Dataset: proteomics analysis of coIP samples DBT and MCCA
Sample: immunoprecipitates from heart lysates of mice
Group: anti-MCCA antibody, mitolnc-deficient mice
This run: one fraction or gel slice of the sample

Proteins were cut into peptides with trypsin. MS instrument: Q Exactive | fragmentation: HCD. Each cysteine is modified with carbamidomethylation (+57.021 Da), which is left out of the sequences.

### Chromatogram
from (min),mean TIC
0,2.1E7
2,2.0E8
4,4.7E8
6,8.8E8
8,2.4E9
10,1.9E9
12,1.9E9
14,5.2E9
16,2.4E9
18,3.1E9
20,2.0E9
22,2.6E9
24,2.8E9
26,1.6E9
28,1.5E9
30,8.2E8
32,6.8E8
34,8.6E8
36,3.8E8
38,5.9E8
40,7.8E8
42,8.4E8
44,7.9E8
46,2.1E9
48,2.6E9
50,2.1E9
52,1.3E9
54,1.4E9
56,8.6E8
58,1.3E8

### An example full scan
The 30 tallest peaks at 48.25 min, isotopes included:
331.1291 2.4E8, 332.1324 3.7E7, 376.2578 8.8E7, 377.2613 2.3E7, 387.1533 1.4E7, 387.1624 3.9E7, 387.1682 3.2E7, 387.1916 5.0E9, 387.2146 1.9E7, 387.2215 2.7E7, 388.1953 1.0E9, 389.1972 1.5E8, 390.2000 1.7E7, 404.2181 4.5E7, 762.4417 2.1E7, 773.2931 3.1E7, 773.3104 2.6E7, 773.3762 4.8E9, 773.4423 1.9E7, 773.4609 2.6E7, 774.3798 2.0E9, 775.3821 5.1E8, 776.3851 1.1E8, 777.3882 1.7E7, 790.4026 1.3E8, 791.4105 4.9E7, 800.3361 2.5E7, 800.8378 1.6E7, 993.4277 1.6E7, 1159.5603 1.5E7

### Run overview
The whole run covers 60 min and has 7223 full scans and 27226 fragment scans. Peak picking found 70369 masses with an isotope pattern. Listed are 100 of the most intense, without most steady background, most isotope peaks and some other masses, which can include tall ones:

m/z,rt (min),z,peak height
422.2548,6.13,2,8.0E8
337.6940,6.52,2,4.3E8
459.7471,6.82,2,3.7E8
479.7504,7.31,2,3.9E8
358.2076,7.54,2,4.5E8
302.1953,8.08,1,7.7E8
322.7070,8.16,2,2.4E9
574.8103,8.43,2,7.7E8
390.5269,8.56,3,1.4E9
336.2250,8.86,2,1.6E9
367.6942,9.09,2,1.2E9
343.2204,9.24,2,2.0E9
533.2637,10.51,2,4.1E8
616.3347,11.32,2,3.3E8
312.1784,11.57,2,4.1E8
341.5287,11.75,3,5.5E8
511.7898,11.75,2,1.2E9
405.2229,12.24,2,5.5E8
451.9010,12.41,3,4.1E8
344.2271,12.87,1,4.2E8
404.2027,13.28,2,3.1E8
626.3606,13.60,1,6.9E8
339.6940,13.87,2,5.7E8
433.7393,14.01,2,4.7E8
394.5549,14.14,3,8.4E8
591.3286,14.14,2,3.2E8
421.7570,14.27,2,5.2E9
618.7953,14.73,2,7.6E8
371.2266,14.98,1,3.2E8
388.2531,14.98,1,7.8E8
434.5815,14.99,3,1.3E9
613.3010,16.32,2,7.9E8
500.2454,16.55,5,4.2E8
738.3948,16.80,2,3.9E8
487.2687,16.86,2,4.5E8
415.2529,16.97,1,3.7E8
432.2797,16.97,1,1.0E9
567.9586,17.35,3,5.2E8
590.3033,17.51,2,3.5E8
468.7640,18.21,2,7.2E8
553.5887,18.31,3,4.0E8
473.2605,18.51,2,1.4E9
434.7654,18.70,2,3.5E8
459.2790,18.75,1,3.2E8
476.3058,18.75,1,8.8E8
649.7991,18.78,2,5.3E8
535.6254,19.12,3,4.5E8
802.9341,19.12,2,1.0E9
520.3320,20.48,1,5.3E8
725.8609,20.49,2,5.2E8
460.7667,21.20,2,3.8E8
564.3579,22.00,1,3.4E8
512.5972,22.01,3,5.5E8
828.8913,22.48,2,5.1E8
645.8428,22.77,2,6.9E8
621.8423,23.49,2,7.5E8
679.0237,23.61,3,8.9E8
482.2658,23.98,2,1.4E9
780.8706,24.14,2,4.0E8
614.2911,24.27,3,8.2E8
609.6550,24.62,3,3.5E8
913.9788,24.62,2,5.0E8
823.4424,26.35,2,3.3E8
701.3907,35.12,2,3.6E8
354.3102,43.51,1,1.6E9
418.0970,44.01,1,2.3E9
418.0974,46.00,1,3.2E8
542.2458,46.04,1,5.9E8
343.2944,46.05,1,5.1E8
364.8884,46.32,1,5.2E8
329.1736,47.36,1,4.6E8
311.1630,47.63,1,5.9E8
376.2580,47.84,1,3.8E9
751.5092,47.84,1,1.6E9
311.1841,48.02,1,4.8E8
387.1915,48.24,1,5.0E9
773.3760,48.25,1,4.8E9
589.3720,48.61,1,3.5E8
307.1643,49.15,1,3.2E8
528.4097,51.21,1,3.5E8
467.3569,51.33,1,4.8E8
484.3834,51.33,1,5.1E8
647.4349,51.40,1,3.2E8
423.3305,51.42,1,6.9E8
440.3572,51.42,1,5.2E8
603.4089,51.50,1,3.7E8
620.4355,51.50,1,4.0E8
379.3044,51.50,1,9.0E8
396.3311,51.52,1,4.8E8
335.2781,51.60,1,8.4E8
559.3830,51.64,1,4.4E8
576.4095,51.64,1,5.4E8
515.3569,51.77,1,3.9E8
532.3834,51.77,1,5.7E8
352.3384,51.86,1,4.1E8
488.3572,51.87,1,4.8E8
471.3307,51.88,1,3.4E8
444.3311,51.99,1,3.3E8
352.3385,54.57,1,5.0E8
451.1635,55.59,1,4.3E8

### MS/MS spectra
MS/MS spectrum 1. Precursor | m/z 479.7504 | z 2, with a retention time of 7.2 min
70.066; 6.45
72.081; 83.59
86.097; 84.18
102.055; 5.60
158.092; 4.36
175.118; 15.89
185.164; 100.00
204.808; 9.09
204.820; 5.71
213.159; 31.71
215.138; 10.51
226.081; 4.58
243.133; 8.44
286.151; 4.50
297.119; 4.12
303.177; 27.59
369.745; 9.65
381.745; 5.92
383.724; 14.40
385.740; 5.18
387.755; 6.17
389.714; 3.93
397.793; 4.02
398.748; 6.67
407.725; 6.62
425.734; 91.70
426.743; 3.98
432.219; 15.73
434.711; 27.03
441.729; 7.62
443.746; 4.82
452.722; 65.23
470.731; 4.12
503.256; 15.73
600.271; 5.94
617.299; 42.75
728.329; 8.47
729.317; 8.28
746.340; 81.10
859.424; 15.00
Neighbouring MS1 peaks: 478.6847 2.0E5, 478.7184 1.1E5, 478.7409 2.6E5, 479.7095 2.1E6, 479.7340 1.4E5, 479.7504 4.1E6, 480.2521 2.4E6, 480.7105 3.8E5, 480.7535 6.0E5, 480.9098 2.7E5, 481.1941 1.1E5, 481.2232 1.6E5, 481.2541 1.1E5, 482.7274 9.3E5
Candidates: {"VLENAEGAR": 0.99}
Protein: Stress-70 protein, mitochondrial (Hspa9, P38647)
Fragment annotation:
185.164	a2
86.097	L/I immonium
72.081	V immonium
746.340	y7
617.299	y6
213.159	b2
303.177	y3
175.118	y1
432.219	y4
503.256	y5
859.424	y8
215.138	int(LE-CO)
728.329	y7-H2O
243.133	int(LE)
729.317	y7-NH3
600.271	y6-NH3
102.055	E immonium
286.151	y3-NH3
158.092	y1-NH3

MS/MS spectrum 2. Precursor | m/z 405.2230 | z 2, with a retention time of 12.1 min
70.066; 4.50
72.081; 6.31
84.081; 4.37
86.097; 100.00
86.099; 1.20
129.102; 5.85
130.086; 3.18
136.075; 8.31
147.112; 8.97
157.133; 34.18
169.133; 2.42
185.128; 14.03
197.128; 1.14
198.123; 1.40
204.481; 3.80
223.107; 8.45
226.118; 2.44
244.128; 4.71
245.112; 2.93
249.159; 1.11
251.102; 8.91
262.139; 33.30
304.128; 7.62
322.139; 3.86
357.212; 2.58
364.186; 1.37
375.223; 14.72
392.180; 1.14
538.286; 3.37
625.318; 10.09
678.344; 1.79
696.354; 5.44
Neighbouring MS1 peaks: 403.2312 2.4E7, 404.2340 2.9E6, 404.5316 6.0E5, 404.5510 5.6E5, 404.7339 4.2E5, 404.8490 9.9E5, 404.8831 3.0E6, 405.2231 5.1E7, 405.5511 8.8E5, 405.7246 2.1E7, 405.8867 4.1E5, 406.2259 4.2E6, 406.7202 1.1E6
Candidates: {"LASYLDK": 0.99}
Protein: Keratin, type I cytoskeletal 9 (KRT9, P35527, Homo sapiens) (or a close relative), a common contaminant
Fragment annotation:
86.097	L/I immonium
157.133	a2
262.139	y2
375.223	y3
185.128	b2
625.318	y5
147.112	y1
251.102	int(SY)
223.107	int(SY-CO)
136.075	Y immonium
304.128	int(ASY-H2O)
129.102	y1-H2O
696.354	y6
244.128	y2-H2O
84.081	K-NH3 immonium
322.139	int(ASY)
538.286	y4
130.086	y1-NH3
245.112	y2-NH3
357.212	y3-H2O
678.344	y6-H2O
364.186	int(SYL)
392.180	int(YLD)

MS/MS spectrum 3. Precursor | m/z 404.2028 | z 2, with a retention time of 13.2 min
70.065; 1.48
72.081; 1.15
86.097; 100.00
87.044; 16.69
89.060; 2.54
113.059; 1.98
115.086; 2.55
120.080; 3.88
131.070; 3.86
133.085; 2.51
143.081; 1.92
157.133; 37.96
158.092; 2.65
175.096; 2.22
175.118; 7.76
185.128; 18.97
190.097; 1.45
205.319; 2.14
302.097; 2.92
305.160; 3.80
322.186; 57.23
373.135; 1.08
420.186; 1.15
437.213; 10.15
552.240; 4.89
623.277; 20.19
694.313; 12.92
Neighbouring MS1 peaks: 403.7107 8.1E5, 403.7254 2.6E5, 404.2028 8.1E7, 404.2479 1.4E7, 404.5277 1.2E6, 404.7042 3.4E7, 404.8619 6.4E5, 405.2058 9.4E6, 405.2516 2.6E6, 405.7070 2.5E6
Candidates: {"LAADDFR": 0.99}
Protein: Keratin, type I cytoskeletal 10 (KRT10, P13645, Homo sapiens) (or a close relative), a common contaminant
Fragment annotation:
86.097	L/I immonium
322.186	y2
157.133	a2
623.277	y5
185.128	b2
694.313	y6
437.213	y3
175.118	y1
552.240	y4
120.080	F immonium
305.160	y2-NH3
302.097	int(ADD)
158.092	y1-NH3
115.086	int(AA-CO)
143.081	int(AA)
420.186	y3-NH3
373.135	int(AADD)

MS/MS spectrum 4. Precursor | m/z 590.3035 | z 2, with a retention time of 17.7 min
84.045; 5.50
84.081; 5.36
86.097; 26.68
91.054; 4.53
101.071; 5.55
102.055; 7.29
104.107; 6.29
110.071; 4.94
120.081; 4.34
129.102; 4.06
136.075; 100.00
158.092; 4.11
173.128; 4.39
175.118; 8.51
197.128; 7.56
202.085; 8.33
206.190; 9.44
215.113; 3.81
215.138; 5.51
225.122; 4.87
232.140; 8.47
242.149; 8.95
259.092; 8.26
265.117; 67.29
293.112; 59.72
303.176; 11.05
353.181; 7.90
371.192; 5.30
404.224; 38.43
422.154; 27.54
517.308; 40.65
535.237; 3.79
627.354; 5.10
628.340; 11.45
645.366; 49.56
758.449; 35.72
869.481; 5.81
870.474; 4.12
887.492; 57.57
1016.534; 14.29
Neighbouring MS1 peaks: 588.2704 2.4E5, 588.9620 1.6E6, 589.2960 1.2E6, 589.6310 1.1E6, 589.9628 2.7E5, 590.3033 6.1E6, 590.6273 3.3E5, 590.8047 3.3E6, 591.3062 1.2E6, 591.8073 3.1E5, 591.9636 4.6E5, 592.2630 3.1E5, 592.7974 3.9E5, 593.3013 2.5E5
Candidates: {"YEELQITAGR": 0.99}
Protein: Keratin, type II cytoskeletal 1 (KRT1, P04264, Homo sapiens) (or a close relative), a common contaminant
Fragment annotation:
136.075	Y immonium
265.117	a2
293.112	b2
887.492	y8
645.366	y6
517.308	y5
404.224	y4
758.449	y7
422.154	b3
86.097	L/I immonium
1016.534	y9
628.340	y6-NH3
303.176	y3
242.149	int(LQ)
175.118	y1
232.140	y2
259.092	int(EE)
353.181	int(ELQ-H2O)
197.128	int(IT-H2O)
102.055	E immonium
869.481	y8-H2O
101.071	Q immonium
215.138	int(IT)
84.045	E-H2O immonium
371.192	int(ELQ)
627.354	y6-H2O
870.474	y8-NH3
158.092	y1-NH3
215.113	y2-NH3
535.237	b4

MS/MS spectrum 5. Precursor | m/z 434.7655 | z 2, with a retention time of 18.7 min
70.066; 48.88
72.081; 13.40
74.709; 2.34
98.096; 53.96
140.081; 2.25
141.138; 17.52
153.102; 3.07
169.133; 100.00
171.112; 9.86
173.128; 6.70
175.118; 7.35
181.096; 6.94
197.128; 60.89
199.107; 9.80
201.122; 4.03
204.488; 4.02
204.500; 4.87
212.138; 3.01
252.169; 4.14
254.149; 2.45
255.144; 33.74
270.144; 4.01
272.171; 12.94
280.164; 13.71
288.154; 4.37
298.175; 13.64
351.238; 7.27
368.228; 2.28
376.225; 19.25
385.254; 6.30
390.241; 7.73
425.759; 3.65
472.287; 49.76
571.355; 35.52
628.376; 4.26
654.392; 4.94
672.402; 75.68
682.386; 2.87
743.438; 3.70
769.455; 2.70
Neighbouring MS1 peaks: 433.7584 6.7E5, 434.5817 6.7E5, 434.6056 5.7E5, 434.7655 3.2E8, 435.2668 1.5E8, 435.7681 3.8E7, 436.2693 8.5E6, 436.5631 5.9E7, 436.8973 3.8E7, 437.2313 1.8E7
Candidates: {"(+26.02)-VATVSLPR": 0.85}
Protein: Trypsin (P00761, Sus scrofa), a common contaminant
Fragment annotation:
169.133	a2
672.402	y6
197.128	b2
98.096	a1
472.287	y4
70.066	P immonium
571.355	y5
255.144	y2-NH3
280.164	b3-H2O
298.175	b3
72.081	V immonium
272.171	y2
175.118	y1
173.128	int(TV-CO)
385.254	y3
654.392	y6-H2O
288.154	int(TVS)
201.122	int(TV)
270.144	int(TVS-H2O)
743.438	y7
425.759	prec-H2O++
368.228	y3-NH3

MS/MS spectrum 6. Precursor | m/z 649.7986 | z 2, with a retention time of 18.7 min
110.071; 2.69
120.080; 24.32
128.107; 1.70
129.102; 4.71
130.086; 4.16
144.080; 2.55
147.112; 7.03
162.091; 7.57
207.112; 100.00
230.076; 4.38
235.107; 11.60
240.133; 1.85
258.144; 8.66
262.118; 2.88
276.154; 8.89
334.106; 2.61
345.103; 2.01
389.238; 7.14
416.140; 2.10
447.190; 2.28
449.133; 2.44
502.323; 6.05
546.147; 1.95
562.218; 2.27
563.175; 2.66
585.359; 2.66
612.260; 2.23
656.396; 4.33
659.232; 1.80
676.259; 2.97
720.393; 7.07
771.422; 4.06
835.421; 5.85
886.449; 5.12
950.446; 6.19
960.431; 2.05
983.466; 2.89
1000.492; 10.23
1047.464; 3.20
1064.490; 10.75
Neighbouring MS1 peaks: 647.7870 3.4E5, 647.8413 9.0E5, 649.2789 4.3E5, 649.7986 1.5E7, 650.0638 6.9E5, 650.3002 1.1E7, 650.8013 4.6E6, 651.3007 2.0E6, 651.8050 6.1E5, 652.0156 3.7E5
Candidates: {"SFNDDAM(+15.99)LIEK": 0.99}
Protein: Methylcrotonoyl-CoA carboxylase subunit alpha, mitochondrial (Mccc1, Q99MR8)
Fragment annotation:
207.112	a2
120.080	F immonium
235.107	b2
1064.490	y9
1000.492	y9-CH4SO
276.154	y2
258.144	y2-H2O
389.238	y3
720.393	y6
147.112	y1
950.446	y8
502.323	y4
835.421	y7
886.449	y8-CH4SO
129.102	y1-H2O
230.076	int(ND)
656.396	y6-CH4SO
130.086	y1-NH3
771.422	y7-CH4SO
1047.464	y9-NH3
262.118	int(FN)
585.359	y5-CH4SO
334.106	int(DAM(+15.99))
449.133	int(DDAM(+15.99))
447.190	int(DAM(+15.99)L)
416.140	int(NDDA)
345.103	int(NDD)

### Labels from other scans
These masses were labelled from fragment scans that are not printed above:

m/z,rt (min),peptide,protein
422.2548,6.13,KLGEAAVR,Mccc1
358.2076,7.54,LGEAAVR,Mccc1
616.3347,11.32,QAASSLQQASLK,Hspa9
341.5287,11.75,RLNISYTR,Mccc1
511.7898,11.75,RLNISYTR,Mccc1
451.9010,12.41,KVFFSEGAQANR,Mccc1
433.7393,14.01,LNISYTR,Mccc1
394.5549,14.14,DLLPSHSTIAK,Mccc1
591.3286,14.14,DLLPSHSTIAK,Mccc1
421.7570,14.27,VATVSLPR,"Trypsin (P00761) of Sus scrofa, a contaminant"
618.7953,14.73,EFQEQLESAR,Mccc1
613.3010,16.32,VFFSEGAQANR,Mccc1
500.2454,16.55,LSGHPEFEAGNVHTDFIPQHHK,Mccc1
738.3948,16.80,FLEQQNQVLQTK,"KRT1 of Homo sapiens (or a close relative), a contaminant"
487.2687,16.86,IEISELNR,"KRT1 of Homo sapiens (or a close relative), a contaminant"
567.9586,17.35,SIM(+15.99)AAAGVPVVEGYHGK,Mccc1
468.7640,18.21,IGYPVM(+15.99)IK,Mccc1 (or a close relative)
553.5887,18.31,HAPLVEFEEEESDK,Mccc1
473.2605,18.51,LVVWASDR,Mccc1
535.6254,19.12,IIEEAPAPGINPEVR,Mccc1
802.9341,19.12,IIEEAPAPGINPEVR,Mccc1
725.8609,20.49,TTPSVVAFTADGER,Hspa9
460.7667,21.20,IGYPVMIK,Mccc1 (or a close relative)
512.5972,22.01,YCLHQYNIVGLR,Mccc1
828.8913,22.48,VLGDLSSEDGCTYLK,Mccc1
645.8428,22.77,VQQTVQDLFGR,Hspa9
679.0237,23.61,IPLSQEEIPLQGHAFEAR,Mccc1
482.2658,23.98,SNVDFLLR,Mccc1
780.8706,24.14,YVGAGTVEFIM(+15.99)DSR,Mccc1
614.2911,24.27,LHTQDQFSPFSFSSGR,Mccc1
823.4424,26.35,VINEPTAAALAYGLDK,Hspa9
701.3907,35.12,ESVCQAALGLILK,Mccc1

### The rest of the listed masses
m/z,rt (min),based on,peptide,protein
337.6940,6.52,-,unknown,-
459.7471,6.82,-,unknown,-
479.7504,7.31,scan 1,VLENAEGAR,Hspa9
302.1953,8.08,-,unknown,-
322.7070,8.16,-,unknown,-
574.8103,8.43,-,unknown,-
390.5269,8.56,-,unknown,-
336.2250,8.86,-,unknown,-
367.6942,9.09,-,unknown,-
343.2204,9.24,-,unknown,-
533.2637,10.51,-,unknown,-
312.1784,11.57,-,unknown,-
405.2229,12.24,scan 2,LASYLDK,"KRT9 of Homo sapiens (or a close relative), a contaminant"
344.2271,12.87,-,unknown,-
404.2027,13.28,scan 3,LAADDFR,"KRT10 of Homo sapiens (or a close relative), a contaminant"
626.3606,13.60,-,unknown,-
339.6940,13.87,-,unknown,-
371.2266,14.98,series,"probably an ethoxylated polymer, in a series 44.026 Da apart in neutral mass",-
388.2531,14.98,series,"probably an ethoxylated polymer, in a series 44.026 Da apart in neutral mass",-
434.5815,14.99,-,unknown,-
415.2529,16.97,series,"probably an ethoxylated polymer, in a series 44.026 Da apart in neutral mass",-
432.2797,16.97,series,"probably an ethoxylated polymer, in a series 44.026 Da apart in neutral mass",-
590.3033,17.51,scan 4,YEELQITAGR,"KRT1 of Homo sapiens (or a close relative), a contaminant"
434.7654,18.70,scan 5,(+26.02)-VATVSLPR,"Trypsin (P00761) of Sus scrofa, a contaminant"
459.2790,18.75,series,"probably an ethoxylated polymer, in a series 44.026 Da apart in neutral mass",-
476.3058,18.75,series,"probably an ethoxylated polymer, in a series 44.026 Da apart in neutral mass",-
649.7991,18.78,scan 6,SFNDDAM(+15.99)LIEK,Mccc1
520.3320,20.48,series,"probably an ethoxylated polymer, in a series 44.026 Da apart in neutral mass",-
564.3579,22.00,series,"probably an ethoxylated polymer, in a series 44.026 Da apart in neutral mass",-
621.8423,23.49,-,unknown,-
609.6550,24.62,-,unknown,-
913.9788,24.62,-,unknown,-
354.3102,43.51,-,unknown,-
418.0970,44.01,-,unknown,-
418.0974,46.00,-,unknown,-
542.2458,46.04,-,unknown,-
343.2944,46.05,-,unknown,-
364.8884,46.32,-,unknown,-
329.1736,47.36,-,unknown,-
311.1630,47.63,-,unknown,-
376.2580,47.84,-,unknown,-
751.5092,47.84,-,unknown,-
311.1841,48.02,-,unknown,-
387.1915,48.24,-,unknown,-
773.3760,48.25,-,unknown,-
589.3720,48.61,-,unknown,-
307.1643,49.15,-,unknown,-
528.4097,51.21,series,"probably an ethoxylated polymer, in a series 44.026 Da apart in neutral mass",-
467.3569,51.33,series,"probably an ethoxylated polymer, in a series 44.026 Da apart in neutral mass",-
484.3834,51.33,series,"probably an ethoxylated polymer, in a series 44.026 Da apart in neutral mass",-
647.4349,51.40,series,"probably an ethoxylated polymer, in a series 44.026 Da apart in neutral mass",-
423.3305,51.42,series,"probably an ethoxylated polymer, in a series 44.026 Da apart in neutral mass",-
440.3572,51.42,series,"probably an ethoxylated polymer, in a series 44.026 Da apart in neutral mass",-
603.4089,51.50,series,"probably an ethoxylated polymer, in a series 44.026 Da apart in neutral mass",-
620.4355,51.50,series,"probably an ethoxylated polymer, in a series 44.026 Da apart in neutral mass",-
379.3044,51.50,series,"probably an ethoxylated polymer, in a series 44.026 Da apart in neutral mass",-
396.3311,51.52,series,"probably an ethoxylated polymer, in a series 44.026 Da apart in neutral mass",-
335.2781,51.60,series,"probably an ethoxylated polymer, in a series 44.026 Da apart in neutral mass",-
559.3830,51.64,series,"probably an ethoxylated polymer, in a series 44.026 Da apart in neutral mass",-
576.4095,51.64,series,"probably an ethoxylated polymer, in a series 44.026 Da apart in neutral mass",-
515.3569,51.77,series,"probably an ethoxylated polymer, in a series 44.026 Da apart in neutral mass",-
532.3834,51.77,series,"probably an ethoxylated polymer, in a series 44.026 Da apart in neutral mass",-
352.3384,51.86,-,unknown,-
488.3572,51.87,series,"probably an ethoxylated polymer, in a series 44.026 Da apart in neutral mass",-
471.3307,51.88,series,"probably an ethoxylated polymer, in a series 44.026 Da apart in neutral mass",-
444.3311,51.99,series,"probably an ethoxylated polymer, in a series 44.026 Da apart in neutral mass",-
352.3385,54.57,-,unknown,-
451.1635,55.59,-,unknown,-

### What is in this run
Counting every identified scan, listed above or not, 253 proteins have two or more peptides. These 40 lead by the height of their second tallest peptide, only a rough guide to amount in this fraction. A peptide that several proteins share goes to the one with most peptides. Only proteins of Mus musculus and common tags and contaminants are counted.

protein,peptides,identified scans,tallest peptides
"Methylcrotonoyl-CoA carboxylase subunit alpha, mitochondrial (Mccc1, Q99MR8)",66,711,1.4E9 1.4E9 1.2E9
"Stress-70 protein, mitochondrial (Hspa9, P38647)",62,405,6.9E8 5.2E8 3.9E8
"Keratin, type II cytoskeletal 1 (KRT1, P04264, Homo sapiens), a common contaminant",56,269,4.7E8 4.5E8 3.9E8
"Keratin, type I cytoskeletal 10 (KRT10, P13645, Homo sapiens), a common contaminant",34,108,3.1E8 2.8E8 2.2E8
"Keratin, type I cytoskeletal 9 (KRT9, P35527, Homo sapiens), a common contaminant",32,127,5.5E8 2.7E8 1.0E8
"Glycogen phosphorylase, muscle form (Pygm, Q9WUB3)",61,117,1.3E8 1.2E8 1.1E8
"Keratin, type II cytoskeletal 2 epidermal (KRT2, P35908, Homo sapiens), a common contaminant",38,77,1.4E8 1.2E8 1.0E8
"Immunoglobulin heavy constant gamma 2A (Ighg2a, P01865) (or a close relative)",11,65,1.6E8 1.2E8 5.4E7
"Sarcoplasmic/endoplasmic reticulum calcium ATPase 2 (Atp2a2, O55143)",56,196,1.3E8 1.1E8 1.0E8
"Trifunctional enzyme subunit alpha, mitochondrial (Hadha, Q8BMS1)",35,94,1.2E8 1.1E8 1.1E8
"Heterogeneous nuclear ribonucleoprotein U (Hnrnpu, Q8VEK3)",25,49,8.5E7 8.2E7 4.5E7
"ATP synthase F(1) complex subunit alpha, mitochondrial (Atp5f1a, Q03265)",30,59,9.1E7 7.3E7 7.2E7
"Albumin (ALB, P02769, Bos taurus), a common contaminant",41,80,1.1E8 7.1E7 7.0E7
"Trypsin (P00761, Sus scrofa), a common contaminant",5,61,5.2E9 6.8E7 7.9E6
"Heat shock cognate 71 kDa protein (Hspa8, P63017)",36,66,7.2E7 5.7E7 5.1E7
"ADP/ATP translocase 1 (Slc25a4, P48962)",23,38,1.1E8 5.6E7 4.4E7
"Myosin-6 (Myh6, Q02566)",105,177,5.3E7 5.2E7 4.7E7
"Aconitate hydratase, mitochondrial (Aco2, Q99KI0)",36,82,5.7E7 5.1E7 5.0E7
"Carnitine O-palmitoyltransferase 1, muscle isoform (Cpt1b, Q924X2)",32,74,1.1E8 5.0E7 4.7E7
"Glycogen phosphorylase, brain form (Pygb, Q8CI94)",38,57,7.1E7 4.6E7 4.4E7
"Endoplasmic reticulum chaperone BiP (Hspa5, P20029)",37,77,6.1E7 4.2E7 4.0E7
"ATP-dependent 6-phosphofructokinase, muscle type (Pfkm, P47857)",36,55,7.4E7 4.1E7 4.1E7
IgE L chain kappa (A0A0D5ZY64),7,17,4.4E7 4.0E7 2.2E7
"Immunoglobulin heavy constant mu (Ighm, P01872)",17,32,4.7E7 3.6E7 3.1E7
"Isocitrate dehydrogenase [NADP], mitochondrial (Idh2, P54071)",22,32,3.5E7 3.3E7 2.3E7
"LIM domain-binding protein 3 (Ldb3, Q9JKS4)",22,35,3.2E7 3.2E7 3.0E7
"Alpha-actinin-2 (Actn2, Q9JI91)",52,82,3.2E7 3.0E7 2.9E7
"MICOS complex subunit Mic60 (Immt, Q8CAQ8)",46,68,3.1E7 2.9E7 2.8E7
"ATP synthase F(1) complex catalytic subunit beta, mitochondrial (Atp5f1b, P56480)",22,42,3.7E7 2.9E7 2.4E7
"Keratin, type II cytoskeletal 5 (KRT5, P13647, Homo sapiens), a common contaminant",28,37,3.0E7 2.7E7 2.6E7
"Actin, alpha skeletal muscle (Acta1, P68134) (or a close relative)",13,22,4.3E7 2.4E7 1.9E7
"Polyadenylate-binding protein (Pabpc4, Q6PHQ9)",21,29,2.7E7 2.3E7 2.0E7
"Titin (Ttn, A2ASS6)",9,9,9.8E7 2.2E7 1.4E6
"Keratin, type I cytoskeletal 14 (KRT14, P02533, Homo sapiens), a common contaminant",25,37,3.0E7 2.1E7 1.6E7
"Glyceraldehyde-3-phosphate dehydrogenase (Gapdh, P16858)",9,17,2.6E7 2.0E7 1.9E7
"Alpha-2-macroglobulin (A2M, Q7SIH1, Bos taurus), a common contaminant",51,72,2.8E7 1.9E7 1.8E7
"Interleukin enhancer-binding factor 3 (Ilf3, Q9Z1X4)",22,33,3.6E7 1.9E7 1.9E7
"3-ketoacyl-CoA thiolase, mitochondrial (Acaa2, Q8BWT1)",16,24,1.8E7 1.8E7 1.8E7
"Alpha-1-antiproteinase (SERPINA1, P34955, Bos taurus), a common contaminant",11,11,1.8E7 1.8E7 1.4E7
"Long-chain-fatty-acid--CoA ligase 1 (Acsl1, P41216)",28,38,1.7E7 1.7E7 1.5E7